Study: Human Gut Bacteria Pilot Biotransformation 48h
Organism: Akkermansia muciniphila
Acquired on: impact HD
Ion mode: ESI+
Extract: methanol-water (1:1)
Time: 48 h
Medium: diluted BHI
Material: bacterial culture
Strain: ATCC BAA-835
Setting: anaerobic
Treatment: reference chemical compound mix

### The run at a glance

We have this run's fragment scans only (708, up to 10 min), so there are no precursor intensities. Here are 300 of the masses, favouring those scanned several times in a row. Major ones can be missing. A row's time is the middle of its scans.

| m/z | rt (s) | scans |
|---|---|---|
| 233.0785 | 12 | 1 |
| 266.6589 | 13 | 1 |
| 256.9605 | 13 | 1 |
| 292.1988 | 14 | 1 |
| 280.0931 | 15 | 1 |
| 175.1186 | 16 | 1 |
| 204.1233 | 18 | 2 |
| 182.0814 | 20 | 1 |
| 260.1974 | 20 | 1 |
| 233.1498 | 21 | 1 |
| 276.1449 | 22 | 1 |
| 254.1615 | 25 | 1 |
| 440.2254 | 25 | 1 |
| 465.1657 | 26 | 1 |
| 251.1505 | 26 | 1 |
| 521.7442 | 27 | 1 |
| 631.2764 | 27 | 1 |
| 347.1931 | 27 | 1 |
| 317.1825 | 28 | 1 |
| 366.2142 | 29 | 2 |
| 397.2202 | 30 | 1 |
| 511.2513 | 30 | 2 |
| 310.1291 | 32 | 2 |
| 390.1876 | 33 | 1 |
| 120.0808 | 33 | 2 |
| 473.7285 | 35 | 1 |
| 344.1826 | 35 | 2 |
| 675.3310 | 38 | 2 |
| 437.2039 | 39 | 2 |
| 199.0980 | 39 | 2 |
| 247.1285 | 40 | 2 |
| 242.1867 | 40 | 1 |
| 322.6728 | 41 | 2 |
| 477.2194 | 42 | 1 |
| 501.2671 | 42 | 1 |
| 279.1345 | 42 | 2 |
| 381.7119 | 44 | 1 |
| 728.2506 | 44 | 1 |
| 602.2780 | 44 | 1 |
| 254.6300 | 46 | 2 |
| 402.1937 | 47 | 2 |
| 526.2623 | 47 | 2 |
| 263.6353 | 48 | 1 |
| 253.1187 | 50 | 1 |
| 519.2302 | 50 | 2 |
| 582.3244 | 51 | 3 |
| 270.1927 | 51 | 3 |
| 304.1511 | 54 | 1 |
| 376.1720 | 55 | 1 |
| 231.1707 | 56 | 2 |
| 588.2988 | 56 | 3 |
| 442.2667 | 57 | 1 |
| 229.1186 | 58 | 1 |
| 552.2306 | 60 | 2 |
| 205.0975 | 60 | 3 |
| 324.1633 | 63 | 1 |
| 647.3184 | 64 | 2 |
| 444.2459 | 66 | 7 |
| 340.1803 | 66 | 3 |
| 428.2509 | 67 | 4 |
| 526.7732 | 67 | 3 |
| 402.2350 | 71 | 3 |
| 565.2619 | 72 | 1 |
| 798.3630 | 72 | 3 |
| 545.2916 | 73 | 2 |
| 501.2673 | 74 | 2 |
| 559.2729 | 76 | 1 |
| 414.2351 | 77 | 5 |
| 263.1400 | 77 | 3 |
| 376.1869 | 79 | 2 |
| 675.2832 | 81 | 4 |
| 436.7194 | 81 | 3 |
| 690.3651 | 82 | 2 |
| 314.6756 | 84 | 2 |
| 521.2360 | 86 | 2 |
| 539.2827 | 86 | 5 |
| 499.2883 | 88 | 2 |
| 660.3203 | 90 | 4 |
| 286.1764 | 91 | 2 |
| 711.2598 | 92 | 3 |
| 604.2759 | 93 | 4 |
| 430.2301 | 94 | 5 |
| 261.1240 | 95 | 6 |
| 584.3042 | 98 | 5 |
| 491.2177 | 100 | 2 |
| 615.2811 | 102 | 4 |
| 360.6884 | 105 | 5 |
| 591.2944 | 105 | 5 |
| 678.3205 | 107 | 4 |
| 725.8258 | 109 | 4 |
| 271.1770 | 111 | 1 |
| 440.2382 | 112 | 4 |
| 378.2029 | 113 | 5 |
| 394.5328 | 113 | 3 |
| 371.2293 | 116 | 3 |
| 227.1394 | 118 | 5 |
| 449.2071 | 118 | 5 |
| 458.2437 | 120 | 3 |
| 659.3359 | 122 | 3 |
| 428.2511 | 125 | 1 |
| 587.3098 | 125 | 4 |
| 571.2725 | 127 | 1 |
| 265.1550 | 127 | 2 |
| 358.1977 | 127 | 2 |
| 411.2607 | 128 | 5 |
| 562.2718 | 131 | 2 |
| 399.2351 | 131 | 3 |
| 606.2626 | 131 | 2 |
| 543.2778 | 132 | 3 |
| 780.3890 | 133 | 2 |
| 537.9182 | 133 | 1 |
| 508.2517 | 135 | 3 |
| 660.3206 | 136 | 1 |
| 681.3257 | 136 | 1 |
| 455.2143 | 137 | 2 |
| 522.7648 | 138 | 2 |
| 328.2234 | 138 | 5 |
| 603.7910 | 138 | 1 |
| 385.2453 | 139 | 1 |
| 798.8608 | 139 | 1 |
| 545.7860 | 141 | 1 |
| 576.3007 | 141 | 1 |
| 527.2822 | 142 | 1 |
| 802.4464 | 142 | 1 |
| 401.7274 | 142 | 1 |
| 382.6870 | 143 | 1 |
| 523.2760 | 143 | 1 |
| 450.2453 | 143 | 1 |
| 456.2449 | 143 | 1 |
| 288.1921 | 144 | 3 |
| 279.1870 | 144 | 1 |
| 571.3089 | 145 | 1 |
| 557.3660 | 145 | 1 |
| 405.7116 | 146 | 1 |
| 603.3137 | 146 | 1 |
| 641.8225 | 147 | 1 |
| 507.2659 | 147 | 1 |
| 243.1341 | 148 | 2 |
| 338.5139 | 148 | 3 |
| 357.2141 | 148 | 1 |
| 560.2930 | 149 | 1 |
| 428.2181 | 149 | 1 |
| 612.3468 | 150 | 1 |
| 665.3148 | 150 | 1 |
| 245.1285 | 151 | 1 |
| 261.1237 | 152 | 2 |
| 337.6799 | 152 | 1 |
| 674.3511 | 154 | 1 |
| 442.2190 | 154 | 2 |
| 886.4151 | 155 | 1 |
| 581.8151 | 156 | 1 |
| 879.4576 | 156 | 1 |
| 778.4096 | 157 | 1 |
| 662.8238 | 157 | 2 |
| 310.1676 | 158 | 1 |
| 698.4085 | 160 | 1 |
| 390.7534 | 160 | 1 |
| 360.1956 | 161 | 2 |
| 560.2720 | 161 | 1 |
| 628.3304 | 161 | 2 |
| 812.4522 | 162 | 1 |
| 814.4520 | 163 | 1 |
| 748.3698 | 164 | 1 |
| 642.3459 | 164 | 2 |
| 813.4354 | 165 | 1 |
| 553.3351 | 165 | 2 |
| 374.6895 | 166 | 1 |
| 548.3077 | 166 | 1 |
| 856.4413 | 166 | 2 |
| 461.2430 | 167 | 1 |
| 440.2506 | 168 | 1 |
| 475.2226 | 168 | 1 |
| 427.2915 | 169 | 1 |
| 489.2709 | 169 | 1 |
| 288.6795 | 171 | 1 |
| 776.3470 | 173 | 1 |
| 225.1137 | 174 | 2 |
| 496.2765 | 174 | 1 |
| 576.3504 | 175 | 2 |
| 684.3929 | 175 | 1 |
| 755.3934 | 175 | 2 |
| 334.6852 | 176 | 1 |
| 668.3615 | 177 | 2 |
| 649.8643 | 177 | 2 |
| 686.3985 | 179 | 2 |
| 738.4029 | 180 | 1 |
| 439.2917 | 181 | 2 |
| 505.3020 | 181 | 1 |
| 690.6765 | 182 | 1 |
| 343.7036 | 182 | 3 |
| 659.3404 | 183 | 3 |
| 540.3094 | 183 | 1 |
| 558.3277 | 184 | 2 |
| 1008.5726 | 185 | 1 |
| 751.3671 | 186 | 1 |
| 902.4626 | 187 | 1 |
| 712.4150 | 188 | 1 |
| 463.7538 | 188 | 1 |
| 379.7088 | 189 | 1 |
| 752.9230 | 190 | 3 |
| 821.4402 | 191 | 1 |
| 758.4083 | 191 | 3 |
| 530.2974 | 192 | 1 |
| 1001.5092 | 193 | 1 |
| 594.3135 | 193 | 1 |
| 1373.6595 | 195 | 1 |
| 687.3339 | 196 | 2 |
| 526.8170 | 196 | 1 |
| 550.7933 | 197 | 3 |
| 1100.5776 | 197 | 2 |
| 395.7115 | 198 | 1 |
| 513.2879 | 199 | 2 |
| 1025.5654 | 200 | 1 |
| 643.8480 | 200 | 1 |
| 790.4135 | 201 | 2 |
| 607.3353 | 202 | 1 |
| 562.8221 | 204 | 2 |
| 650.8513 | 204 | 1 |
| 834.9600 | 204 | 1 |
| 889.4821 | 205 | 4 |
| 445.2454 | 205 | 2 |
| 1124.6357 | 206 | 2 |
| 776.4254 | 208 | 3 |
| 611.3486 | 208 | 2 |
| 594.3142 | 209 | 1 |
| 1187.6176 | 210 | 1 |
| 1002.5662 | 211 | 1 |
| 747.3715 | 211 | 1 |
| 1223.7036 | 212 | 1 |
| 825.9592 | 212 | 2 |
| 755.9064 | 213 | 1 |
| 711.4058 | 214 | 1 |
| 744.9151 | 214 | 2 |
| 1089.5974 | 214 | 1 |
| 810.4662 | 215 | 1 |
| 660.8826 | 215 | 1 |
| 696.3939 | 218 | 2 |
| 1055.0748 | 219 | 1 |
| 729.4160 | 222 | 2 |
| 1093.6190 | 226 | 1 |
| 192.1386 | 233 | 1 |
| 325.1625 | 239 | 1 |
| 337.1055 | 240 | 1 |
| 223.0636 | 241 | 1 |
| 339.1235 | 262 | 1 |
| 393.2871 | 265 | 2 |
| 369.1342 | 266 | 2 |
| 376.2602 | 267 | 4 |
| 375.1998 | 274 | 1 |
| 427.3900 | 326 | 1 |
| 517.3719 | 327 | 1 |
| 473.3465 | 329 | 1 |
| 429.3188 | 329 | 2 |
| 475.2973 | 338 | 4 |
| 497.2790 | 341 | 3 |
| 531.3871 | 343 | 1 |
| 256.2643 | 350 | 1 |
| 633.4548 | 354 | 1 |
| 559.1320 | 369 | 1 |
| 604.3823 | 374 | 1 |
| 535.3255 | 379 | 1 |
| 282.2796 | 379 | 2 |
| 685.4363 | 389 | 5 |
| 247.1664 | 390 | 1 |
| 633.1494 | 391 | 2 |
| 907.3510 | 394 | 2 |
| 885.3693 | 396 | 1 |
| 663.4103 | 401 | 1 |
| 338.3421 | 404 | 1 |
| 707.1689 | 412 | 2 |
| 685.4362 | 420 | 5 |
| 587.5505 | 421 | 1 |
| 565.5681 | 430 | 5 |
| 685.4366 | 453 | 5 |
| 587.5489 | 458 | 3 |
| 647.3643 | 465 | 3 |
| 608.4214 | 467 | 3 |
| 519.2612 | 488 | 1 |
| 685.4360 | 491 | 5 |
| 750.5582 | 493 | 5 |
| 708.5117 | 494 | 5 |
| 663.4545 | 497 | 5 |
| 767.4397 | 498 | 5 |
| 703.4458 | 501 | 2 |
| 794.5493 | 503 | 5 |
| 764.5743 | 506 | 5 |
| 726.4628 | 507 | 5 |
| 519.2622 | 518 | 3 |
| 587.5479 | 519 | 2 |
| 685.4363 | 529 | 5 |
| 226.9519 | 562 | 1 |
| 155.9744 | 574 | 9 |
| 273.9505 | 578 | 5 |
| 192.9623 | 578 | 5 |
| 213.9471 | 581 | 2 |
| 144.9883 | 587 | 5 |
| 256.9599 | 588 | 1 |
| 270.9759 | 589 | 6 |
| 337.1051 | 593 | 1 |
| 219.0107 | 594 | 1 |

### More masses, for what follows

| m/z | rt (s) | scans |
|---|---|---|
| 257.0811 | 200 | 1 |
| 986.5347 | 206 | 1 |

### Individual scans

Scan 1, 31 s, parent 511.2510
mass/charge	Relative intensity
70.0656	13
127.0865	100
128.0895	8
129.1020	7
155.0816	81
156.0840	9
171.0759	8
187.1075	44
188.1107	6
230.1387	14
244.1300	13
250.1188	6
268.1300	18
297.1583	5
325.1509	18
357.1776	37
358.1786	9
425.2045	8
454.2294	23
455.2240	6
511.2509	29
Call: Tentatively CC(NC(=O)C1CCCN1C(=O)CNC(=O)C1CC(O)CN1C(=O)C1CCCN1C(=O)CN)C(=O)O or a related isomer (C22H34N6O8, [M+H]+). Estimated probability 0.68. Class: Polypeptides.
Peaks: 70.0656 = C4H8N+; 127.0865 = C6H11N2O+; 155.0816 = C7H11N2O2+; 171.0759 = C7H11N2O3+; 187.1075 = C8H15N2O3+; 230.1387 = C11H20NO4+; 244.1300 = C10H18N3O4+; 250.1188 = C12H16N3O3+; 268.1300 = C12H18N3O4+; 325.1509 = C14H21N4O5+ loss of C8H14N2O3; 357.1776 = C15H25N4O6+ loss of C7H10N2O2; 425.2045 = C19H29N4O7+ loss of C3H6N2O; 454.2294 = C20H32N5O7+ loss of C2H3NO; 455.2240 = C19H31N6O7+ loss of C3H4O; 511.2509 = C22H35N6O8+ (precursor)

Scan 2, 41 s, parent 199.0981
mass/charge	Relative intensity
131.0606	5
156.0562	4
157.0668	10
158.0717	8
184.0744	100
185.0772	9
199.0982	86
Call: Level 2: 2-Amino-3-methyl-imidazo[4,5-f]quinoline (IQ) | C11H10N4 | [M+H]+ | Cn1c(N)nc2c3cccnc3ccc21. Belongs to Quinolines and derivatives.
Peaks: 131.0606 = C8H7N2+ loss of C3H4N2; 156.0562 = C9H6N3+ loss of C2H5N; 158.0717 = C9H8N3+ loss of C2H3N; 199.0982 = C11H11N4+ (precursor)

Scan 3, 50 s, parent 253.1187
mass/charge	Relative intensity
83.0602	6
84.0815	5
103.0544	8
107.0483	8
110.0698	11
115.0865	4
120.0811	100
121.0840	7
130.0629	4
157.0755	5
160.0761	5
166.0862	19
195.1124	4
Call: Tentatively Ser-phe, NC(CO)C(=O)NC(Cc1ccccc1)C(=O)O or a related isomer (C12H16N2O4, [M+H]+). Estimated probability 0.64. Class: Carboxylic acids and derivatives.
Peaks: 83.0602 = C4H7N2+ loss of C8H10O4; 84.0815 = C5H10N+ loss of C7H7NO4; 103.0544 = C8H7+ loss of C4H10N2O4; 107.0483 = C7H7O+ loss of C5H10N2O3; 115.0865 = C5H11N2O+ loss of C7H6O3; 120.0811 = C8H10N+ loss of C4H7NO4; 157.0755 = C10H9N2+; 160.0761 = C10H10NO+ loss of C2H7NO3; 166.0862 = C9H12NO2+ loss of C3H5NO2; 195.1124 = C10H15N2O2+ loss of C2H2O2

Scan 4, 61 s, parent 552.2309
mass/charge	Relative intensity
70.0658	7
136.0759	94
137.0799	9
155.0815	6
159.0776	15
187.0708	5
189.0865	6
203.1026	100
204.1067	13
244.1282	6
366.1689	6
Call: Tentatively CC(NC(=O)C(N)CC(=O)O)C(=O)NC(Cc1ccc(O)cc1)C(=O)N1CCCC1C(=O)NC(CO)C(=O)O or a related isomer (C24H33N5O10, [M+H]+). Estimated probability 0.53. Class: Polypeptides.
Peaks: 70.0658 = C4H8N+; 136.0759 = C8H10NO+; 155.0815 = C7H11N2O2+; 159.0776 = C6H11N2O3+; 187.0708 = C7H11N2O4+; 189.0865 = C7H13N2O4+; 203.1026 = C8H15N2O4+

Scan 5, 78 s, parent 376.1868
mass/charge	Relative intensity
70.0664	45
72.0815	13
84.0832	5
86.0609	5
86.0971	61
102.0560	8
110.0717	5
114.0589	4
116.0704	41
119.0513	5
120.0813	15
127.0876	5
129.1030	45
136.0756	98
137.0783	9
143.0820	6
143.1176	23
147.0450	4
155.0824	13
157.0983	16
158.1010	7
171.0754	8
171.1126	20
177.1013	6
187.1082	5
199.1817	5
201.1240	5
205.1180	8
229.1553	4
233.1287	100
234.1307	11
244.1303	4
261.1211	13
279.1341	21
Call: Tentatively Pro-Tyr-Pro, O=C(NC(Cc1ccc(O)cc1)C(=O)N1CCCC1C(=O)O)C1CCCN1 or a related isomer (C19H25N3O5, [M+H]+). A better scan would help confirm this. Estimated probability 0.51.
Structure candidates for C19H25N3O5 [M+H]+, most likely first: Pro-Tyr-Pro, O=C(NC(Cc1ccc(O)cc1)C(=O)N1CCCC1C(=O)O)C1CCCN1, p=0.23; Tyr-Pro-Pro, NC(Cc1ccc(O)cc1)C(=O)N1CCCC1C(=O)N1CCCC1C(=O)O, p=0.03; none of these, p=0.74
Peaks: 72.0815 = C4H10N+; 86.0609 = C4H8NO+; 86.0971 = C5H12N+; 102.0560 = C4H8NO2+; 110.0717 = C5H8N3+; 116.0704 = C5H10NO2+; 120.0813 = C8H10N+; 127.0876 = C6H11N2O+; 136.0756 = C8H10NO+; 143.0820 = C6H11N2O2+; 143.1176 = C7H15N2O+; 147.0450 = C9H7O2+; 155.0824 = C7H11N2O2+; 171.1126 = C8H15N2O2+; 187.1082 = C8H15N2O3+ loss of C11H11NO2; 201.1240 = C9H17N2O3+ loss of C10H9NO2; 205.1180 = C8H17N2O4+ loss of C11H9NO; 229.1553 = C11H21N2O3+ loss of C8H5NO2; 233.1287 = C13H17N2O2+ loss of C6H9NO3; 244.1303 = C10H18N3O4+ loss of C9H8O; 279.1341 = C14H19N2O4+ loss of C5H7NO

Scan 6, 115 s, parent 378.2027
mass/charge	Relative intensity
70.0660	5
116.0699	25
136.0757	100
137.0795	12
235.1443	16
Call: Likely Tyr-Val-Pro, CC(C)C(NC(=O)C(N)Cc1ccc(O)cc1)C(=O)N1CCCC1C(=O)O or a close isomer (C19H27N3O5, [M+H]+). Estimated probability 0.79. Class: Carboxylic acids and derivatives.
Peaks: 70.0660 = C4H8N+; 116.0699 = C5H10NO2+; 136.0757 = C8H10NO+; 235.1443 = C13H19N2O2+ loss of C6H9NO3

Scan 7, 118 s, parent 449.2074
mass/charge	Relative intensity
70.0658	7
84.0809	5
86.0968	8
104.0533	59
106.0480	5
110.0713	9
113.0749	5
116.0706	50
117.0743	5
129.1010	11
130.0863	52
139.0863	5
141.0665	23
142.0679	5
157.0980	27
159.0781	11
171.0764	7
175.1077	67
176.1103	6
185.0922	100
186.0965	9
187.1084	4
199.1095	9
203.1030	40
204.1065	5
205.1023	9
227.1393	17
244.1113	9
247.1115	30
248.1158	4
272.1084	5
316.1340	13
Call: Tentatively CSCCC(NC(=O)C(NC(=O)C(N)C(C)O)C(C)O)C(=O)N1CCCC1C(=O)O or a related isomer (C18H32N4O7S, [M+H]+). Estimated probability 0.58.
Peaks: 70.0658 = C4H8N+; 84.0809 = C5H10N+; 86.0968 = C5H12N+; 104.0533 = C4H10NS+; 110.0713 = C5H8N3+; 116.0706 = C5H10NO2+; 130.0863 = C6H12NO2+; 139.0863 = C7H11N2O+; 141.0665 = C6H9N2O2+; 157.0980 = C7H13N2O2+; 171.0764 = C7H11N2O3+; 175.1077 = C7H15N2O3+; 185.0922 = C8H13N2O3+; 187.1084 = C8H15N2O3+; 203.1030 = C8H15N2O4+; 205.1023 = C16H13+; 227.1393 = C11H19N2O3+; 244.1113 = C10H18N3O2S+; 247.1115 = C10H19N2O3S+; 316.1340 = C15H24O5S+•

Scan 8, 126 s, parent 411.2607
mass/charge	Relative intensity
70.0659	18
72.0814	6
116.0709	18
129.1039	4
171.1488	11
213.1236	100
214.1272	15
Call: Likely CC(C)C(N)C(=O)NC(C(=O)N1CCCC1C(=O)N1CCCC1C(=O)O)C(C)C or a close isomer (C20H34N4O5, [M+H]+). Estimated probability 0.74. Class: Polypeptides.
Peaks: 70.0659 = C4H8N+; 72.0814 = C4H10N+; 116.0709 = C5H10NO2+; 171.1488 = C9H19N2O+; 213.1236 = C10H17N2O3+ loss of C10H18N2O2

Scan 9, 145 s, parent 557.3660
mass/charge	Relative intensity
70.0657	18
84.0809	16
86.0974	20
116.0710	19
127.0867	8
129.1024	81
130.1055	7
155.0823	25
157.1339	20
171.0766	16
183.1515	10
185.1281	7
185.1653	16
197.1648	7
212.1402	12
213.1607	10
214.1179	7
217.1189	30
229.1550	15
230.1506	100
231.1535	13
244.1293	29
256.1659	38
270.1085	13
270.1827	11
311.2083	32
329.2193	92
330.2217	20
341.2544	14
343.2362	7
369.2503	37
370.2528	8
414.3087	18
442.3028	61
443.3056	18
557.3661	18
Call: Tentatively CCC(C)C(NC(=O)C(NC(=O)C(CCCCN)NC(=O)C(N)C(C)O)C(C)C)C(=O)N1CCCC1C(=O)O or a related isomer (C26H48N6O7, [M+H]+). Estimated probability 0.52.
Structure candidates for C26H48N6O7 [M+H]+, most likely first: CCC(C)C(NC(=O)C(NC(=O)C(CCCCN)NC(=O)C(N)C(C)O)C(C)C)C(=O)N1CCCC1C(=O)O, p=0.37; none of these, p=0.63
Peaks: 70.0657 = C4H8N+; 84.0809 = C5H10N+; 86.0974 = C5H12N+; 116.0710 = C5H10NO2+; 127.0867 = C6H11N2O+; 155.0823 = C7H11N2O2+; 157.1339 = C8H17N2O+; 171.0766 = C7H11N2O3+; 185.1281 = C9H17N2O2+; 185.1653 = C10H21N2O+; 197.1648 = C11H21N2O+; 212.1402 = C10H18N3O2+; 213.1607 = C11H21N2O2+; 229.1550 = C11H21N2O3+; 230.1506 = C10H20N3O3+; 244.1293 = C10H18N3O4+; 256.1659 = C12H22N3O3+; 270.1085 = C11H16N3O5+; 311.2083 = C15H27N4O3+; 329.2193 = C15H29N4O4+; 341.2544 = C17H33N4O3+; 369.2503 = C18H33N4O4+ loss of C8H16N2O3; 414.3087 = C20H40N5O4+ loss of C6H9NO3; 442.3028 = C21H40N5O5+ loss of C5H9NO2; 557.3661 = C26H49N6O7+ (precursor)

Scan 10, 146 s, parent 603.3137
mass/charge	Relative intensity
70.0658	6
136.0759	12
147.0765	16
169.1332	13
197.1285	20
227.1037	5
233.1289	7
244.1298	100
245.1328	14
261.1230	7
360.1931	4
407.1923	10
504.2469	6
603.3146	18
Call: Likely CC(C)C(N)C(=O)N1CCCC1C(=O)NC(Cc1ccc(O)cc1)C(=O)N1CCCC1C(=O)NC(CCC(N)=O)C(=O)O or a close isomer (C29H42N6O8, [M+H]+). Estimated probability 0.78. Class: Polypeptides.
Peaks: 70.0658 = C4H8N+; 136.0759 = C8H10NO+; 147.0765 = C5H11N2O3+; 169.1332 = C9H17N2O+; 197.1285 = C10H17N2O2+; 233.1289 = C13H17N2O2+; 244.1298 = C10H18N3O4+; 261.1230 = C14H17N2O3+; 360.1931 = C19H26N3O4+; 407.1923 = C19H27N4O6+ loss of C10H16N2O2; 504.2469 = C24H34N5O7+ loss of C5H9NO; 603.3146 = C29H43N6O8+ (precursor)

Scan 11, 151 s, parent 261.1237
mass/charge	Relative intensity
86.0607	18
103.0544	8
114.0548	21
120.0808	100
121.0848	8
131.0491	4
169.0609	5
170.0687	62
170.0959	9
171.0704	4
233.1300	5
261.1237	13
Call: Level 3: C14H16N2O3 | [M+H]+ | cyclo(Phe-4-Hyp) or isomer | O=C1NC(Cc2ccccc2)C(=O)N2CC(O)CC12.
Peaks: 103.0544 = C8H7+ loss of C6H10N2O3; 114.0548 = C5H8NO2+ loss of C9H9NO; 120.0808 = C8H10N+ loss of C6H7NO3; 131.0491 = C9H7O+ loss of C5H10N2O2; 170.0687 = C7H10N2O3+•; 261.1237 = C14H17N2O3+ (precursor)

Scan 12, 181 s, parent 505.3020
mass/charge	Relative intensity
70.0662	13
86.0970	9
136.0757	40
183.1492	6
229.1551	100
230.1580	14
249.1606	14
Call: Tentatively CCC(C)C(NC(=O)C1CCCN1C(=O)C(NC(=O)C(N)Cc1ccc(O)cc1)C(C)CC)C(=O)O or a related isomer (C26H40N4O6, [M+H]+). Estimated probability 0.53.
Peaks: 70.0662 = C4H8N+; 86.0970 = C5H12N+; 136.0757 = C8H10NO+; 183.1492 = C10H19N2O+; 229.1551 = C11H21N2O3+; 249.1606 = C14H21N2O2+

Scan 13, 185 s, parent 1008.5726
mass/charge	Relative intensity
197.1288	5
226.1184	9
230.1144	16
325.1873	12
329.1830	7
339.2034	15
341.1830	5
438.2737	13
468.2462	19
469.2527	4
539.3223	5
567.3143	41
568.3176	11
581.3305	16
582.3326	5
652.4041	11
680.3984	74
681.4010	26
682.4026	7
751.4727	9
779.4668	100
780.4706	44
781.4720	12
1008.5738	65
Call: Tentatively CCC(C)C(NC(=O)C(CCC(=O)O)NC(=O)C(CC(C)C)NC(=O)C(CCC(N)=O)NC(=O)C1CCCN1C(=O)C(N)C(C)C)C(=O)NC(C(=O)N1CCCC1C(=O)NC(CC(N)=O)C(=O)O)C(C)C or a related isomer (C46H77N11O14, [M+H]+). Estimated probability 0.64.
Peaks: 197.1288 = C10H17N2O2+; 226.1184 = C10H16N3O3+; 325.1873 = C15H25N4O4+; 438.2737 = C22H32N9O+; 1008.5738 = C46H78N11O14+ (precursor)

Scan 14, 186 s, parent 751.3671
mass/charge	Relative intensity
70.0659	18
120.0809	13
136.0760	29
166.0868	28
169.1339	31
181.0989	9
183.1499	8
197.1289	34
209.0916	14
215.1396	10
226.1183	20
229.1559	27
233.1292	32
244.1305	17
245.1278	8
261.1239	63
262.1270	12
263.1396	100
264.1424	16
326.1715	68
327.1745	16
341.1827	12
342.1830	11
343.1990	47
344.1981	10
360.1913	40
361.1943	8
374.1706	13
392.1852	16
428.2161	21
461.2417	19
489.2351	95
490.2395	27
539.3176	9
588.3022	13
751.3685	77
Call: Likely CC(C)C(NC(=O)C1CCCN1C(=O)C(N)Cc1ccc(O)cc1)C(=O)NC(CCC(=O)O)C(=O)N1CCCC1C(=O)NC(Cc1ccccc1)C(=O)O or a close isomer (C38H50N6O10, [M+H]+). Estimated probability 0.76.
Peaks: 70.0659 = C4H8N+; 120.0809 = C8H10N+; 136.0760 = C8H10NO+; 166.0868 = C9H12NO2+; 169.1339 = C9H17N2O+; 183.1499 = C10H19N2O+; 197.1289 = C10H17N2O2+; 209.0916 = C10H13N2O3+; 215.1396 = C10H19N2O3+; 226.1183 = C10H16N3O3+; 229.1559 = C11H21N2O3+; 233.1292 = C13H17N2O2+; 261.1239 = C14H17N2O3+; 263.1396 = C14H19N2O3+; 326.1715 = C15H24N3O5+; 341.1827 = C15H25N4O5+; 342.1830 = C21H26O4+•; 344.1981 = C19H26N3O3+; 360.1913 = C19H26N3O4+; 374.1706 = C19H24N3O5+; 392.1852 = C24H26NO4+; 489.2351 = C24H33N4O7+; 588.3022 = C29H42N5O8+ loss of C9H9NO2; 751.3685 = C38H51N6O10+ (precursor)

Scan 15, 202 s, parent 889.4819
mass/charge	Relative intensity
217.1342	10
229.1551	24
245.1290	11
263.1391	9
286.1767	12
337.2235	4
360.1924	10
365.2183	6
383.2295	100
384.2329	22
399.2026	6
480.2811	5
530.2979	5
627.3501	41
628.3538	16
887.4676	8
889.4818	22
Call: Tentatively CCC(C)C(NC(=O)C1CCCN1C(=O)CNC(=O)C1CCCN1C(=O)C(Cc1ccccc1)NC(=O)C1CCCN1C(=O)C(Cc1ccc(O)cc1)NC(=O)C(N)C(C)C)C(=O)O or a related isomer (C46H64N8O10, [M+H]+). Estimated probability 0.51.
Structure candidates for C46H64N8O10 [M+H]+, most likely first: CCC(C)C(NC(=O)C1CCCN1C(=O)CNC(=O)C1CCCN1C(=O)C(Cc1ccccc1)NC(=O)C1CCCN1C(=O)C(Cc1ccc(O)cc1)NC(=O)C(N)C(C)C)C(=O)O, p=0.38; none of these, p=0.62
Peaks: 217.1342 = C13H17N2O+; 229.1551 = C11H21N2O3+; 245.1290 = C14H17N2O2+; 263.1391 = C14H19N2O3+; 286.1767 = C13H24N3O4+; 360.1924 = C19H26N3O4+; 627.3501 = C32H47N6O7+; 889.4818 = C46H65N8O10+ (precursor)

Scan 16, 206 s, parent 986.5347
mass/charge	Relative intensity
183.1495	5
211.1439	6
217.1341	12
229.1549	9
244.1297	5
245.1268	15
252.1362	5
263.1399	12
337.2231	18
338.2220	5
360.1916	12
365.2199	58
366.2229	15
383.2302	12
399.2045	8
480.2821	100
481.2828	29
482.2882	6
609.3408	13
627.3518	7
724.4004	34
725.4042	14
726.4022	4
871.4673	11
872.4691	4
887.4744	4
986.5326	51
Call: Tentatively CCC(C)C(NC(=O)C1CCCN1C(=O)CNC(=O)C1CCCN1C(=O)C(Cc1ccccc1)NC(=O)C1CCCN1C(=O)C(Cc1ccc(O)cc1)NC(=O)C(N)C(C)C)C(=O)N1CCCC1C(=O)O or a related isomer (C51H71N9O11, [M+H]+). Estimated probability 0.53. Class: Carboxylic acids and derivatives.
Peaks: 183.1495 = C10H19N2O+; 211.1439 = C11H19N2O2+; 217.1341 = C13H17N2O+; 229.1549 = C11H21N2O3+; 244.1297 = C10H18N3O4+; 245.1268 = C10H13N8+; 263.1399 = C14H19N2O3+; 360.1916 = C19H26N3O4+; 399.2045 = C22H23N8+; 609.3408 = C32H45N6O6+; 986.5326 = C51H72N9O11+ (precursor)

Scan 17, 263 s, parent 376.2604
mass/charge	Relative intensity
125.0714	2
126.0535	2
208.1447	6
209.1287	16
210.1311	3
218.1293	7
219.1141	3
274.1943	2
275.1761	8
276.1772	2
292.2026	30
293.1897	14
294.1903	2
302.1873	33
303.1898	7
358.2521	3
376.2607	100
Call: Likely CC(C)(C)C(=O)Nc1cc(NC(=O)C(C)(C)C)cc(NC(=O)C(C)(C)C)c1 (C21H33N3O3, [M+H]+). Estimated probability 0.71. Class: Benzene and substituted derivatives.
Structure candidates for C21H33N3O3 [M+H]+, most likely first: CC(C)(C)C(=O)Nc1cc(NC(=O)C(C)(C)C)cc(NC(=O)C(C)(C)C)c1, p=0.71; none of these, p=0.29
Peaks: 125.0714 = C6H9N2O+; 208.1447 = C11H18N3O+ loss of C10H16O2; 209.1287 = C11H17N2O2+ loss of C10H17NO; 218.1293 = C12H16N3O+ loss of C9H18O2; 275.1761 = C16H23N2O2+ loss of C5H11NO; 292.2026 = C16H26N3O2+ loss of C5H8O; 302.1873 = C17H24N3O2+ loss of C4H10O; 376.2607 = C21H34N3O3+ (precursor)

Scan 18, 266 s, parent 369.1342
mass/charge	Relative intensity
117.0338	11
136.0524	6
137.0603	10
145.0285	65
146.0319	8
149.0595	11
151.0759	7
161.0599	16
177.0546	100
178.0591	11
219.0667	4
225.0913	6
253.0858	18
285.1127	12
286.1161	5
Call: Putatively curcumin (C21H20O6, [M+H]+): Oc1ccc(C=CC(=O)CC(=O)C=Cc2ccc(O)c(OC)c2)cc1OC The isomer COc1cc(C=CC(=O)C=C(O)C=Cc2ccc(O)c(OC)c2)ccc1O fits about as well. Class: Diarylheptanoids.
Peaks: 117.0338 = C8H5O+; 137.0603 = C8H9O2+; 145.0285 = C9H5O2+; 149.0595 = C9H9O2+; 151.0759 = C9H11O2+; 161.0599 = C10H9O2+; 177.0546 = C10H9O3+ loss of C11H12O3; 225.0913 = C15H13O2+ loss of C6H8O4; 253.0858 = C16H13O3+ loss of C5H8O3; 285.1127 = C17H17O4+ loss of C4H4O2

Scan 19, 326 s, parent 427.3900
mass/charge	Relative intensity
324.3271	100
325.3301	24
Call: Tentatively carboxymethyl-dimethyl-[3-(octadecanoylamino)propyl]azanium, CCCCCCCCCCCCCCCCCC(=O)NCCC[N+](C)(C)CC(=O)[O-] or a related isomer (C25H50N2O3, [M+H]+). Estimated probability 0.69.
Peaks: 324.3271 = C21H42NO+ loss of C4H9NO2

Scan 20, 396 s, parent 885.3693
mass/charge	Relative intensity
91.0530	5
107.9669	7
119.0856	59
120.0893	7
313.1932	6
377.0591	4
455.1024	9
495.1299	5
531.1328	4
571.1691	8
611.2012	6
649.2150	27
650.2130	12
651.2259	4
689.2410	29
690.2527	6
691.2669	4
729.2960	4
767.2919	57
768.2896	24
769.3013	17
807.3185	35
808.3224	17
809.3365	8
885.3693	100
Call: Tentatively CC(C)(c1ccccc1)c1ccc(OP2(=O)OCC3(CO2)COP(=O)(Oc2ccc(C(C)(C)c4ccccc4)cc2C(C)(C)c2ccccc2)OC3)c(C(C)(C)c2ccccc2)c1 (C53H58O8P2, [M+H]+). Estimated probability 0.55.
Structure candidates for C53H58O8P2 [M+H]+, most likely first: CC(C)(c1ccccc1)c1ccc(OP2(=O)OCC3(CO2)COP(=O)(Oc2ccc(C(C)(C)c4ccccc4)cc2C(C)(C)c2ccccc2)OC3)c(C(C)(C)c2ccccc2)c1, p=0.55; none of these, p=0.45
Peaks: 119.0856 = C9H11+; 313.1932 = C17H30O3P+; 455.1024 = C20H25O8P2+; 531.1328 = C26H29O8P2+; 571.1691 = C36H28O5P+; 649.2150 = C42H34O5P+; 650.2130 = C42H36O3P2+•; 651.2259 = C35H41O8P2+; 769.3013 = C51H47O3P2+; 809.3365 = C47H55O8P2+ loss of C6H4; 885.3693 = C53H59O8P2+ (precursor)

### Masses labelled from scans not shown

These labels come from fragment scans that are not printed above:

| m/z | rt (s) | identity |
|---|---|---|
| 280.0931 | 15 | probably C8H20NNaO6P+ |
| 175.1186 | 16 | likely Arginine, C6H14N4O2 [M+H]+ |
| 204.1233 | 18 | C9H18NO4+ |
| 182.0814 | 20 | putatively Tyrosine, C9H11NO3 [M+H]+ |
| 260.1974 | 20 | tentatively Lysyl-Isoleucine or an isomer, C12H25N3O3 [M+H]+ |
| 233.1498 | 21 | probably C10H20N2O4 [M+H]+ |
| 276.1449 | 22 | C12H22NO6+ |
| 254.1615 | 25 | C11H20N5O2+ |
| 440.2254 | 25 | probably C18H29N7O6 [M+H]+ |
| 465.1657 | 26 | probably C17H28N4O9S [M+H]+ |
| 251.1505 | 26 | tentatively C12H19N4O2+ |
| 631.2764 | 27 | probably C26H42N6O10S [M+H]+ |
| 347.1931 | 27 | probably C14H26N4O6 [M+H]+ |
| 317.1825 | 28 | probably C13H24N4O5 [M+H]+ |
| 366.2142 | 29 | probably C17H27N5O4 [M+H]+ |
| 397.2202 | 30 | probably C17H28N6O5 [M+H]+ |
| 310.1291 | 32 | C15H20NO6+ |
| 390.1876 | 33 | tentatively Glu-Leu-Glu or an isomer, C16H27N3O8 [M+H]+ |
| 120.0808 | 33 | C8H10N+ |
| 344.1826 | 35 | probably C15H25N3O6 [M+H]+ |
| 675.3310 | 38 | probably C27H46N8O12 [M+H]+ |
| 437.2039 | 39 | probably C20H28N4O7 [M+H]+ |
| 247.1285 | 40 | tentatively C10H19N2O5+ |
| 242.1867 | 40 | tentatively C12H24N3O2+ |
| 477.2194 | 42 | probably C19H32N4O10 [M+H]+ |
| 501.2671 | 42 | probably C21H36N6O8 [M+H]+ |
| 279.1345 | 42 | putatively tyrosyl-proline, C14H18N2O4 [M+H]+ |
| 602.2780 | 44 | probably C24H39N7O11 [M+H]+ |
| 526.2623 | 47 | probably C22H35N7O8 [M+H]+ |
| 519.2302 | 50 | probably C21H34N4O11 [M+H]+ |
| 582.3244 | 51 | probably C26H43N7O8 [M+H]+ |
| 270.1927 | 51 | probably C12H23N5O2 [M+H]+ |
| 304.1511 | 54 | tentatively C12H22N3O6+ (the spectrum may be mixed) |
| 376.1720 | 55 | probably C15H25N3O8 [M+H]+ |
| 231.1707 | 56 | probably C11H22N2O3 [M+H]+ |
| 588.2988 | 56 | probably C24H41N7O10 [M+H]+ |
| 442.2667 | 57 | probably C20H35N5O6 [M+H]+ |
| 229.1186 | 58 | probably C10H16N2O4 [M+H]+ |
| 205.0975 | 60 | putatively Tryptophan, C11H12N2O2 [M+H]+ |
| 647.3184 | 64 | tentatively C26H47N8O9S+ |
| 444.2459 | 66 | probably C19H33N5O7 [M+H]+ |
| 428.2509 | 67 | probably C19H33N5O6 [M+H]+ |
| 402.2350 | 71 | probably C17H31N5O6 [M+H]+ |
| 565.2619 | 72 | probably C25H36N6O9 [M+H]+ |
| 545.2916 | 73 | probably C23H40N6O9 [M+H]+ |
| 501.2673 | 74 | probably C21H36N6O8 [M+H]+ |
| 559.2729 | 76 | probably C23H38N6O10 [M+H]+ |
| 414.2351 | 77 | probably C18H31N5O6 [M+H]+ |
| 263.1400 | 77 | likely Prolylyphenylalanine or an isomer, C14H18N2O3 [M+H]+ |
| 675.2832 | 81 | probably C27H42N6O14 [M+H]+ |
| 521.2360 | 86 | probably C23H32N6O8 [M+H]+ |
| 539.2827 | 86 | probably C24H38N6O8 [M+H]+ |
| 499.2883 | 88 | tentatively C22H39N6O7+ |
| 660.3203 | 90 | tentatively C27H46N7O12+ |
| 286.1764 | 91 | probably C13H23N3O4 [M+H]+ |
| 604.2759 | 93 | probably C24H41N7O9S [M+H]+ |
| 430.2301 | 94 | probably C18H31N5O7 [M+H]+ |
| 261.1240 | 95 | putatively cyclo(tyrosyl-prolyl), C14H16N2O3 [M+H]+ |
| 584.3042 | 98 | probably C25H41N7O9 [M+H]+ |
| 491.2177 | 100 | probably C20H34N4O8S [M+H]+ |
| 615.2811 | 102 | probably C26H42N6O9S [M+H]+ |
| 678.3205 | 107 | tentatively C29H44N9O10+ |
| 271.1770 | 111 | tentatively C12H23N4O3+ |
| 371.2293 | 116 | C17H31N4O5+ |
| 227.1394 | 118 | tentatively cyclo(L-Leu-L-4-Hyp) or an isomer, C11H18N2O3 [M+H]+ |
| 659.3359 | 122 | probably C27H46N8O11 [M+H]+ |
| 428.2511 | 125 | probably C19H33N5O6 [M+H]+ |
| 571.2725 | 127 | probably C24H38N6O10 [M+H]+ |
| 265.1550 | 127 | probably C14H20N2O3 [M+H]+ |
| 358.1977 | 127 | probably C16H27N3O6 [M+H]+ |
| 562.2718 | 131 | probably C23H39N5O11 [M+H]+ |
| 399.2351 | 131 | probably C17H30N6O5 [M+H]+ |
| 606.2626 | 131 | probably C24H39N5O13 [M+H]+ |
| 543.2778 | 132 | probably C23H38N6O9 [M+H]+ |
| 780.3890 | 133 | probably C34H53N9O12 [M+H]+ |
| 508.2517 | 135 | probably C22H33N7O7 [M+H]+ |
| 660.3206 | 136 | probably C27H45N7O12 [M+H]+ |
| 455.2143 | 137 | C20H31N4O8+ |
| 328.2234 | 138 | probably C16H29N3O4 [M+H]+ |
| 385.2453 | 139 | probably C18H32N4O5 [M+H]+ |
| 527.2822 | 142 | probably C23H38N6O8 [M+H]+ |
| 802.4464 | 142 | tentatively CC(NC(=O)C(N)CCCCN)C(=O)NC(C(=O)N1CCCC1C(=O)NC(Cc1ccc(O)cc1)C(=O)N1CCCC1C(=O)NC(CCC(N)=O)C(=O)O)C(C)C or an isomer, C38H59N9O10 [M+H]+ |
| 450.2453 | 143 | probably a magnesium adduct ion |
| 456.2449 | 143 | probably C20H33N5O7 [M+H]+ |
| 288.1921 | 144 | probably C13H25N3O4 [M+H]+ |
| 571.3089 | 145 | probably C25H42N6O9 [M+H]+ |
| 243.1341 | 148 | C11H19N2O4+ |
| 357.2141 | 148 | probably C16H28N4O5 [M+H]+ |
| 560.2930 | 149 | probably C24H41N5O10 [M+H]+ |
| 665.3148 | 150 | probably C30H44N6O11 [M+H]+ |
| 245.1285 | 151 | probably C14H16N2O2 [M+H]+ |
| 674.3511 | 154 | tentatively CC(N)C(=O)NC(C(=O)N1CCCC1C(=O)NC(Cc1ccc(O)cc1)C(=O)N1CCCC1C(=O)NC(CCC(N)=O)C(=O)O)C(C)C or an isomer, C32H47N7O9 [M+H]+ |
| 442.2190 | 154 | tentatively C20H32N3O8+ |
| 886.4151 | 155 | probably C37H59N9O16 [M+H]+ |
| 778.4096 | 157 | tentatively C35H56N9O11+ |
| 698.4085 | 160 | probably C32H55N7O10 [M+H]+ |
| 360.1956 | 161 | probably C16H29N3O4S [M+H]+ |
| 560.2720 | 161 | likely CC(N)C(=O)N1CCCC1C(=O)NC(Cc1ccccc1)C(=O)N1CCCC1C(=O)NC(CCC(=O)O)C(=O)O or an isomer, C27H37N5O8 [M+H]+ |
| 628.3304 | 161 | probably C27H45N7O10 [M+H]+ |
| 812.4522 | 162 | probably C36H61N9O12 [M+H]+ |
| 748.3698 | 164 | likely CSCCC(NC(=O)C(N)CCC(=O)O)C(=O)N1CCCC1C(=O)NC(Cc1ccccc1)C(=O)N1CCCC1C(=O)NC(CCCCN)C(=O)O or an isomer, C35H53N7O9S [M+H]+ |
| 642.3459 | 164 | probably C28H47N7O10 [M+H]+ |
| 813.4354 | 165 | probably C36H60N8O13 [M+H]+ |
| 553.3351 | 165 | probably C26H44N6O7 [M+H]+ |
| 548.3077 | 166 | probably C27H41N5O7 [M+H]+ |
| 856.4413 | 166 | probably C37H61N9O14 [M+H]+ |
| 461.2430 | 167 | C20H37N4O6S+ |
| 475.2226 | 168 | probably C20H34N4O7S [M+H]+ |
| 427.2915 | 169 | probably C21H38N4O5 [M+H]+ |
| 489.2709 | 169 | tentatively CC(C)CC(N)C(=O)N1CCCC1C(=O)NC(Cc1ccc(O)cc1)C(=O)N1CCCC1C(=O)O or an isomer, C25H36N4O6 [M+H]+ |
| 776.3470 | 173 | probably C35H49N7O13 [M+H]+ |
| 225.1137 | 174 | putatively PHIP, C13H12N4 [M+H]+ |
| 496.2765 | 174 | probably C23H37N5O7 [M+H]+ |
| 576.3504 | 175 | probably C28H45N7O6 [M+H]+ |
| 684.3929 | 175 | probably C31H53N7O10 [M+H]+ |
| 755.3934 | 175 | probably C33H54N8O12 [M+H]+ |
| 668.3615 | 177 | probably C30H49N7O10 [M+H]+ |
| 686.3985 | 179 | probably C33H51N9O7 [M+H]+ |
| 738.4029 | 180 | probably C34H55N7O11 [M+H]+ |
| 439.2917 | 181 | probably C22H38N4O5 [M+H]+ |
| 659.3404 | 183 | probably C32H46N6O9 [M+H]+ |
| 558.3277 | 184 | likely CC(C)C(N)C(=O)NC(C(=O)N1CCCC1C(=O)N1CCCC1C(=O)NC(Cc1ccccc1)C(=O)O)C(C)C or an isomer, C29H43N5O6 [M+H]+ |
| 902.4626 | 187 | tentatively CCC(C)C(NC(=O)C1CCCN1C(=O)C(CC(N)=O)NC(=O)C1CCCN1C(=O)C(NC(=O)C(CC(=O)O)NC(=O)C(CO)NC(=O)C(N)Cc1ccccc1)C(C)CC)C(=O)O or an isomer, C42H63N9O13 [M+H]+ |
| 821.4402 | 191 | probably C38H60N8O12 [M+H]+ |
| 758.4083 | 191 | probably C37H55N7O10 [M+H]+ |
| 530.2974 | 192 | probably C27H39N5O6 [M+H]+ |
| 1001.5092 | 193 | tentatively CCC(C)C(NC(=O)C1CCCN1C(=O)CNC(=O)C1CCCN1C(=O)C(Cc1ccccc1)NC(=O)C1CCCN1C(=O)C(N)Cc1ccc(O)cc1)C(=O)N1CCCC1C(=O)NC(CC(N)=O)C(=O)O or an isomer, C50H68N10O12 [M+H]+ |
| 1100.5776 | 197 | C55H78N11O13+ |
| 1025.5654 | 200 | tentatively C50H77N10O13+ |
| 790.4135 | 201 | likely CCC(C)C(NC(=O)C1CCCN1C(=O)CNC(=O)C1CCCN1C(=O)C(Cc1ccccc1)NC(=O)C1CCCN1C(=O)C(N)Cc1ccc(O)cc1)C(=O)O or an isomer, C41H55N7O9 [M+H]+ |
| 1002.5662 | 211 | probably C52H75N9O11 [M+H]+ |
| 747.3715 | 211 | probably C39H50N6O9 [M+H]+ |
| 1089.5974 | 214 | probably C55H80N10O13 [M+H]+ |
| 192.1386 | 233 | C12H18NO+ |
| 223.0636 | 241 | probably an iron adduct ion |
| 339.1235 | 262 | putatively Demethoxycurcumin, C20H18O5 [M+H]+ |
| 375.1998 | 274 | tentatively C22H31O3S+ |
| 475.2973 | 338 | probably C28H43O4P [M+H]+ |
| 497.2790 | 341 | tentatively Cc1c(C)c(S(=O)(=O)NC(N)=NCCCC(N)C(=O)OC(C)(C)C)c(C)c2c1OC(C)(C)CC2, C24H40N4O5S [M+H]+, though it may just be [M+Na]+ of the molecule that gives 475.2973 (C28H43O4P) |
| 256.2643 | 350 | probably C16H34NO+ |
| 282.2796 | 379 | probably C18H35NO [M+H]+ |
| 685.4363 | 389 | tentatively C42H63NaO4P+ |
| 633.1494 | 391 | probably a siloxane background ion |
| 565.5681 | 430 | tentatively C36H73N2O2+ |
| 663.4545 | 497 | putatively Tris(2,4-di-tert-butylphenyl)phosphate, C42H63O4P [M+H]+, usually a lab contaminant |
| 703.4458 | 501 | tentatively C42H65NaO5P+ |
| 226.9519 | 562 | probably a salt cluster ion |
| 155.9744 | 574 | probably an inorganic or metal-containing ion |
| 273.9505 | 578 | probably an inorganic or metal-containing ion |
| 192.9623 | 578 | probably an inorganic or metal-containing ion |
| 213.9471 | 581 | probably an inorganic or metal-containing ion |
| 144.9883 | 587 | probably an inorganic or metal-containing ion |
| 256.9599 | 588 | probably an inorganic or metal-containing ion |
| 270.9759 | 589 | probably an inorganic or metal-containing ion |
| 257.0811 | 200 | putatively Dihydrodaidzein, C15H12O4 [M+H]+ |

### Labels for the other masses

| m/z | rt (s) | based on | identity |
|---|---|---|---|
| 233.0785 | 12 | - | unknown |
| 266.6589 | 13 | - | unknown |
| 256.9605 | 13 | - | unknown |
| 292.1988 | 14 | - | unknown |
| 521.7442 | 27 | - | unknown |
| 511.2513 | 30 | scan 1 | tentatively CC(NC(=O)C1CCCN1C(=O)CNC(=O)C1CC(O)CN1C(=O)C1CCCN1C(=O)CN)C(=O)O or an isomer, C22H34N6O8 [M+H]+ |
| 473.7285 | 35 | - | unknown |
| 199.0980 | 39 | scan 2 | putatively 2-Amino-3-methyl-imidazo[4,5-f]quinoline (IQ), C11H10N4 [M+H]+ |
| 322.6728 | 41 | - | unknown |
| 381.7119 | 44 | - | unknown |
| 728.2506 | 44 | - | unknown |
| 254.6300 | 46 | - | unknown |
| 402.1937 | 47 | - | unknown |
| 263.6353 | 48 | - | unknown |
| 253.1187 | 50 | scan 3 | tentatively Ser-phe or an isomer, C12H16N2O4 [M+H]+ |
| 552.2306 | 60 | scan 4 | tentatively CC(NC(=O)C(N)CC(=O)O)C(=O)NC(Cc1ccc(O)cc1)C(=O)N1CCCC1C(=O)NC(CO)C(=O)O or an isomer, C24H33N5O10 [M+H]+ |
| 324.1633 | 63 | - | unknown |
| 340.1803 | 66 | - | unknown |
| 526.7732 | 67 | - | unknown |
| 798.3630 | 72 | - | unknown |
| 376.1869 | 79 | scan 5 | tentatively Pro-Tyr-Pro or an isomer, C19H25N3O5 [M+H]+ |
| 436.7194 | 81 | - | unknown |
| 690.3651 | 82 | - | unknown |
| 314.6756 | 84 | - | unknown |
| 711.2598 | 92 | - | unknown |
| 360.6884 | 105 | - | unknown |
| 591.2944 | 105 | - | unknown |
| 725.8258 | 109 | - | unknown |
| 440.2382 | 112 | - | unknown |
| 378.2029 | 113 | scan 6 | likely Tyr-Val-Pro or an isomer, C19H27N3O5 [M+H]+ |
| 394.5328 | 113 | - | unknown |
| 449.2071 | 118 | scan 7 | tentatively CSCCC(NC(=O)C(NC(=O)C(N)C(C)O)C(C)O)C(=O)N1CCCC1C(=O)O or an isomer, C18H32N4O7S [M+H]+ |
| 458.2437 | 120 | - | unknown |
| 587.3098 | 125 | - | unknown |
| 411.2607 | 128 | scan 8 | likely CC(C)C(N)C(=O)NC(C(=O)N1CCCC1C(=O)N1CCCC1C(=O)O)C(C)C or an isomer, C20H34N4O5 [M+H]+ |
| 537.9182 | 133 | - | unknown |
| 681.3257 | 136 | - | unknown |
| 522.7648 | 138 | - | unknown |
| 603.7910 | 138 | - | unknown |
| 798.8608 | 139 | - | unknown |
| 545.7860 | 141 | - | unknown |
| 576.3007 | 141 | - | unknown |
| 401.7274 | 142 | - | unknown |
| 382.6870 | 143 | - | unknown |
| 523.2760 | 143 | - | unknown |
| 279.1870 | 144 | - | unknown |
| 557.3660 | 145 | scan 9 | tentatively CCC(C)C(NC(=O)C(NC(=O)C(CCCCN)NC(=O)C(N)C(C)O)C(C)C)C(=O)N1CCCC1C(=O)O or an isomer, C26H48N6O7 [M+H]+ |
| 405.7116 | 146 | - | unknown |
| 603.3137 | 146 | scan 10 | likely CC(C)C(N)C(=O)N1CCCC1C(=O)NC(Cc1ccc(O)cc1)C(=O)N1CCCC1C(=O)NC(CCC(N)=O)C(=O)O or an isomer, C29H42N6O8 [M+H]+ |
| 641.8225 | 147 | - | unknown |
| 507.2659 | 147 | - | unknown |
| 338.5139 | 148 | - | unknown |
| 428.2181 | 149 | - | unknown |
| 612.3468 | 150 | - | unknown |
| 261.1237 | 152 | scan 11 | tentatively cyclo(Phe-4-Hyp) or an isomer, C14H16N2O3 [M+H]+ |
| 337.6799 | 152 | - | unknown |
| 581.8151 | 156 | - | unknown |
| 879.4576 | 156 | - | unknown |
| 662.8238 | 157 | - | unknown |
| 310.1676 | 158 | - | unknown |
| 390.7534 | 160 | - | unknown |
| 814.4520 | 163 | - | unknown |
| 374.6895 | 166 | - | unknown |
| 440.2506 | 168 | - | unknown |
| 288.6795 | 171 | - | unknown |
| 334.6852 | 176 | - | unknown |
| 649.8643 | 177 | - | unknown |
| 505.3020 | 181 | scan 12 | tentatively CCC(C)C(NC(=O)C1CCCN1C(=O)C(NC(=O)C(N)Cc1ccc(O)cc1)C(C)CC)C(=O)O or an isomer, C26H40N4O6 [M+H]+ |
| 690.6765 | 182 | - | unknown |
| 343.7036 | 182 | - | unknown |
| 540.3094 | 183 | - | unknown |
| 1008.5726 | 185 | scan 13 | tentatively CCC(C)C(NC(=O)C(CCC(=O)O)NC(=O)C(CC(C)C)NC(=O)C(CCC(N)=O)NC(=O)C1CCCN1C(=O)C(N)C(C)C)C(=O)NC(C(=O)N1CCCC1C(=O)NC(CC(N)=O)C(=O)O)C(C)C or an isomer, C46H77N11O14 [M+H]+ |
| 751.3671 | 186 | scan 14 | likely CC(C)C(NC(=O)C1CCCN1C(=O)C(N)Cc1ccc(O)cc1)C(=O)NC(CCC(=O)O)C(=O)N1CCCC1C(=O)NC(Cc1ccccc1)C(=O)O or an isomer, C38H50N6O10 [M+H]+ |
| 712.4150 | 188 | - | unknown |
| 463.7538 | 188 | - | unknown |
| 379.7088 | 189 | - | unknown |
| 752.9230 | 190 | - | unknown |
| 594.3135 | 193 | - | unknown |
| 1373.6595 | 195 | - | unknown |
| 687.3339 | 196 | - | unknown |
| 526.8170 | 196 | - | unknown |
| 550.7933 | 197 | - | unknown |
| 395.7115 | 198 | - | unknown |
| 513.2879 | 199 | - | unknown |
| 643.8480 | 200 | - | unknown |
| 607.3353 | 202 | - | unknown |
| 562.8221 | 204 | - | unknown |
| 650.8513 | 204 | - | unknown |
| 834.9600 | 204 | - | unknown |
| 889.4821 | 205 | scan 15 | tentatively CCC(C)C(NC(=O)C1CCCN1C(=O)CNC(=O)C1CCCN1C(=O)C(Cc1ccccc1)NC(=O)C1CCCN1C(=O)C(Cc1ccc(O)cc1)NC(=O)C(N)C(C)C)C(=O)O or an isomer, C46H64N8O10 [M+H]+ |
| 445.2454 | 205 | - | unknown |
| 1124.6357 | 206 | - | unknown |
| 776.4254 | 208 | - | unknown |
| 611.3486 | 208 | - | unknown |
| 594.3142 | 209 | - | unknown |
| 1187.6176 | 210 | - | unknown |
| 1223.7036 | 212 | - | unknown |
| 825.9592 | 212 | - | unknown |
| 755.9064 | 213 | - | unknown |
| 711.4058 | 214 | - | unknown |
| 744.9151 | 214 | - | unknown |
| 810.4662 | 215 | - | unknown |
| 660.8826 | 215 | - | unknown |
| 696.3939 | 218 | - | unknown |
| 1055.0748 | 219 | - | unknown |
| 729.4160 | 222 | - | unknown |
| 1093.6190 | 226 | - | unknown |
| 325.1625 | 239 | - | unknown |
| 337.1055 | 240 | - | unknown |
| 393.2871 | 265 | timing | probably [M+NH4]+ of the molecule that gives 376.2602 (C21H33N3O3), usually a lab contaminant |
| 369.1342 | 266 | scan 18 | putatively curcumin or an isomer, C21H20O6 [M+H]+ |
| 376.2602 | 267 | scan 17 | likely CC(C)(C)C(=O)Nc1cc(NC(=O)C(C)(C)C)cc(NC(=O)C(C)(C)C)c1, C21H33N3O3 [M+H]+, usually a lab contaminant |
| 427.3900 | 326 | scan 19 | tentatively carboxymethyl-dimethyl-[3-(octadecanoylamino)propyl]azanium or an isomer, C25H50N2O3 [M+H]+, usually a lab contaminant |
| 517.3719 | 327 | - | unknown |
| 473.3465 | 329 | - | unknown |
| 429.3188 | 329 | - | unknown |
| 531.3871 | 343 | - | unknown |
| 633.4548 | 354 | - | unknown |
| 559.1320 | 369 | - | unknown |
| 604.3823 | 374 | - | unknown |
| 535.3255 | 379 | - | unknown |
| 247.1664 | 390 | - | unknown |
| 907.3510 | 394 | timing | probably [M+Na]+ of the molecule that gives 885.3693 (C53H58O8P2), usually a lab contaminant |
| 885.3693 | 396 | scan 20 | tentatively CC(C)(c1ccccc1)c1ccc(OP2(=O)OCC3(CO2)COP(=O)(Oc2ccc(C(C)(C)c4ccccc4)cc2C(C)(C)c2ccccc2)OC3)c(C(C)(C)c2ccccc2)c1, C53H58O8P2 [M+H]+, usually a lab contaminant |
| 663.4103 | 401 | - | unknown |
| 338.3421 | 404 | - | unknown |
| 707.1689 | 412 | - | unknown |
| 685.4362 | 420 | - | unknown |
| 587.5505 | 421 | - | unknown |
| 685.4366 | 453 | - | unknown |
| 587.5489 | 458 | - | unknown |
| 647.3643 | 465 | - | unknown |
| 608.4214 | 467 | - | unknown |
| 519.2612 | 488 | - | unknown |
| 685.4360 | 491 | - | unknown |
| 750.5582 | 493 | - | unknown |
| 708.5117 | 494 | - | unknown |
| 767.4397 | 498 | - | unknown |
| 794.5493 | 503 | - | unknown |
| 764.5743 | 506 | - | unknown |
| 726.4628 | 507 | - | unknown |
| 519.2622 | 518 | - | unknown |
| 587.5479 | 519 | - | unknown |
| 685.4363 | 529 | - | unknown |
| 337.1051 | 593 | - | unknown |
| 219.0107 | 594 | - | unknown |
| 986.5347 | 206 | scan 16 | tentatively CCC(C)C(NC(=O)C1CCCN1C(=O)CNC(=O)C1CCCN1C(=O)C(Cc1ccccc1)NC(=O)C1CCCN1C(=O)C(Cc1ccc(O)cc1)NC(=O)C(N)C(C)C)C(=O)N1CCCC1C(=O)O or an isomer, C51H71N9O11 [M+H]+ |

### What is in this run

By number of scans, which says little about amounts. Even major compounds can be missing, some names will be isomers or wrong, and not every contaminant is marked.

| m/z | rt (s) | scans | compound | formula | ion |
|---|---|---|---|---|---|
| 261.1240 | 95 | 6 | putatively cyclo(tyrosyl-prolyl) | C14H16N2O3 | [M+H]+ |
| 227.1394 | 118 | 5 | tentatively cyclo(L-Leu-L-4-Hyp) or an isomer | C11H18N2O3 | [M+H]+ |
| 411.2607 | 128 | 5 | likely CC(C)C(N)C(=O)NC(C(=O)N1CCCC1C(=O)N1CCCC1C(=O)O)C(C)C or an isomer | C20H34N4O5 | [M+H]+ |
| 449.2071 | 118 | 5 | tentatively CSCCC(NC(=O)C(NC(=O)C(N)C(C)O)C(C)O)C(=O)N1CCCC1C(=O)O or an isomer | C18H32N4O7S | [M+H]+ |
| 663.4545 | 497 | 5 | putatively Tris(2,4-di-tert-butylphenyl)phosphate, usually a lab contaminant | C42H63O4P | [M+H]+ |
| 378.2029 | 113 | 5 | likely Tyr-Val-Pro or an isomer | C19H27N3O5 | [M+H]+ |
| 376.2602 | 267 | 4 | likely CC(C)(C)C(=O)Nc1cc(NC(=O)C(C)(C)C)cc(NC(=O)C(C)(C)C)c1, usually a lab contaminant | C21H33N3O3 | [M+H]+ |
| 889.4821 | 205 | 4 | tentatively CCC(C)C(NC(=O)C1CCCN1C(=O)CNC(=O)C1CCCN1C(=O)C(Cc1ccccc1)NC(=O)C1CCCN1C(=O)C(Cc1ccc(O)cc1)NC(=O)C(N)C(C)C)C(=O)O or an isomer | C46H64N8O10 | [M+H]+ |
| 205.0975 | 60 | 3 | putatively Tryptophan | C11H12N2O2 | [M+H]+ |
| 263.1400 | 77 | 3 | likely Prolylyphenylalanine or an isomer | C14H18N2O3 | [M+H]+ |
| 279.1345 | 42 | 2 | putatively tyrosyl-proline | C14H18N2O4 | [M+H]+ |
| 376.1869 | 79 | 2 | tentatively Pro-Tyr-Pro or an isomer | C19H25N3O5 | [M+H]+ |
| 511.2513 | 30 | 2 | tentatively CC(NC(=O)C1CCCN1C(=O)CNC(=O)C1CC(O)CN1C(=O)C1CCCN1C(=O)CN)C(=O)O or an isomer | C22H34N6O8 | [M+H]+ |
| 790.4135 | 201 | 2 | likely CCC(C)C(NC(=O)C1CCCN1C(=O)CNC(=O)C1CCCN1C(=O)C(Cc1ccccc1)NC(=O)C1CCCN1C(=O)C(N)Cc1ccc(O)cc1)C(=O)O or an isomer | C41H55N7O9 | [M+H]+ |
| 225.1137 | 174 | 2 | putatively PHIP | C13H12N4 | [M+H]+ |
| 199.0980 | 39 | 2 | putatively 2-Amino-3-methyl-imidazo[4,5-f]quinoline (IQ) | C11H10N4 | [M+H]+ |
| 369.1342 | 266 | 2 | putatively curcumin or an isomer | C21H20O6 | [M+H]+ |
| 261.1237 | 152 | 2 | tentatively cyclo(Phe-4-Hyp) or an isomer | C14H16N2O3 | [M+H]+ |
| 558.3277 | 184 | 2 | likely CC(C)C(N)C(=O)NC(C(=O)N1CCCC1C(=O)N1CCCC1C(=O)NC(Cc1ccccc1)C(=O)O)C(C)C or an isomer | C29H43N5O6 | [M+H]+ |
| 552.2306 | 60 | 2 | tentatively CC(NC(=O)C(N)CC(=O)O)C(=O)NC(Cc1ccc(O)cc1)C(=O)N1CCCC1C(=O)NC(CO)C(=O)O or an isomer | C24H33N5O10 | [M+H]+ |
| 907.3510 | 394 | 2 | tentatively CC(C)(c1ccccc1)c1ccc(OP2(=O)OCC3(CO2)COP(=O)(Oc2ccc(C(C)(C)c4ccccc4)cc2C(C)(C)c2ccccc2)OC3)c(C(C)(C)c2ccccc2)c1, usually a lab contaminant | C53H58O8P2 | probably [M+Na]+ |
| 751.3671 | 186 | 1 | likely CC(C)C(NC(=O)C1CCCN1C(=O)C(N)Cc1ccc(O)cc1)C(=O)NC(CCC(=O)O)C(=O)N1CCCC1C(=O)NC(Cc1ccccc1)C(=O)O or an isomer | C38H50N6O10 | [M+H]+ |
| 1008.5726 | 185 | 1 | tentatively CCC(C)C(NC(=O)C(CCC(=O)O)NC(=O)C(CC(C)C)NC(=O)C(CCC(N)=O)NC(=O)C1CCCN1C(=O)C(N)C(C)C)C(=O)NC(C(=O)N1CCCC1C(=O)NC(CC(N)=O)C(=O)O)C(C)C or an isomer | C46H77N11O14 | [M+H]+ |
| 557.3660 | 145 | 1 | tentatively CCC(C)C(NC(=O)C(NC(=O)C(CCCCN)NC(=O)C(N)C(C)O)C(C)C)C(=O)N1CCCC1C(=O)O or an isomer | C26H48N6O7 | [M+H]+ |
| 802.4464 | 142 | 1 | tentatively CC(NC(=O)C(N)CCCCN)C(=O)NC(C(=O)N1CCCC1C(=O)NC(Cc1ccc(O)cc1)C(=O)N1CCCC1C(=O)NC(CCC(N)=O)C(=O)O)C(C)C or an isomer | C38H59N9O10 | [M+H]+ |
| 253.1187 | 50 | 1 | tentatively Ser-phe or an isomer | C12H16N2O4 | [M+H]+ |
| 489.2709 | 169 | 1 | tentatively CC(C)CC(N)C(=O)N1CCCC1C(=O)NC(Cc1ccc(O)cc1)C(=O)N1CCCC1C(=O)O or an isomer | C25H36N4O6 | [M+H]+ |
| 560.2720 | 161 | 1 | likely CC(N)C(=O)N1CCCC1C(=O)NC(Cc1ccccc1)C(=O)N1CCCC1C(=O)NC(CCC(=O)O)C(=O)O or an isomer | C27H37N5O8 | [M+H]+ |
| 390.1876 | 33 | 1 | tentatively Glu-Leu-Glu or an isomer | C16H27N3O8 | [M+H]+ |
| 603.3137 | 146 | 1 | likely CC(C)C(N)C(=O)N1CCCC1C(=O)NC(Cc1ccc(O)cc1)C(=O)N1CCCC1C(=O)NC(CCC(N)=O)C(=O)O or an isomer | C29H42N6O8 | [M+H]+ |
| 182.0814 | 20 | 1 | putatively Tyrosine | C9H11NO3 | [M+H]+ |
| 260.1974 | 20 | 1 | tentatively Lysyl-Isoleucine or an isomer | C12H25N3O3 | [M+H]+ |
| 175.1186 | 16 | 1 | likely Arginine | C6H14N4O2 | [M+H]+ |
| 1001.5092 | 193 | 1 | tentatively CCC(C)C(NC(=O)C1CCCN1C(=O)CNC(=O)C1CCCN1C(=O)C(Cc1ccccc1)NC(=O)C1CCCN1C(=O)C(N)Cc1ccc(O)cc1)C(=O)N1CCCC1C(=O)NC(CC(N)=O)C(=O)O or an isomer | C50H68N10O12 | [M+H]+ |
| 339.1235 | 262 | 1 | putatively Demethoxycurcumin | C20H18O5 | [M+H]+ |
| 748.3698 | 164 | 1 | likely CSCCC(NC(=O)C(N)CCC(=O)O)C(=O)N1CCCC1C(=O)NC(Cc1ccccc1)C(=O)N1CCCC1C(=O)NC(CCCCN)C(=O)O or an isomer | C35H53N7O9S | [M+H]+ |
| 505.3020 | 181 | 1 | tentatively CCC(C)C(NC(=O)C1CCCN1C(=O)C(NC(=O)C(N)Cc1ccc(O)cc1)C(C)CC)C(=O)O or an isomer | C26H40N4O6 | [M+H]+ |
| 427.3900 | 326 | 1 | tentatively carboxymethyl-dimethyl-[3-(octadecanoylamino)propyl]azanium or an isomer, usually a lab contaminant | C25H50N2O3 | [M+H]+ |
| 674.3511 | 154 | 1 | tentatively CC(N)C(=O)NC(C(=O)N1CCCC1C(=O)NC(Cc1ccc(O)cc1)C(=O)N1CCCC1C(=O)NC(CCC(N)=O)C(=O)O)C(C)C or an isomer | C32H47N7O9 | [M+H]+ |
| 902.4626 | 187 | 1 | tentatively CCC(C)C(NC(=O)C1CCCN1C(=O)C(CC(N)=O)NC(=O)C1CCCN1C(=O)C(NC(=O)C(CC(=O)O)NC(=O)C(CO)NC(=O)C(N)Cc1ccccc1)C(C)CC)C(=O)O or an isomer | C42H63N9O13 | [M+H]+ |
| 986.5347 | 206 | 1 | tentatively CCC(C)C(NC(=O)C1CCCN1C(=O)CNC(=O)C1CCCN1C(=O)C(Cc1ccccc1)NC(=O)C1CCCN1C(=O)C(Cc1ccc(O)cc1)NC(=O)C(N)C(C)C)C(=O)N1CCCC1C(=O)O or an isomer | C51H71N9O11 | [M+H]+ |
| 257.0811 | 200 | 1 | putatively Dihydrodaidzein | C15H12O4 | [M+H]+ |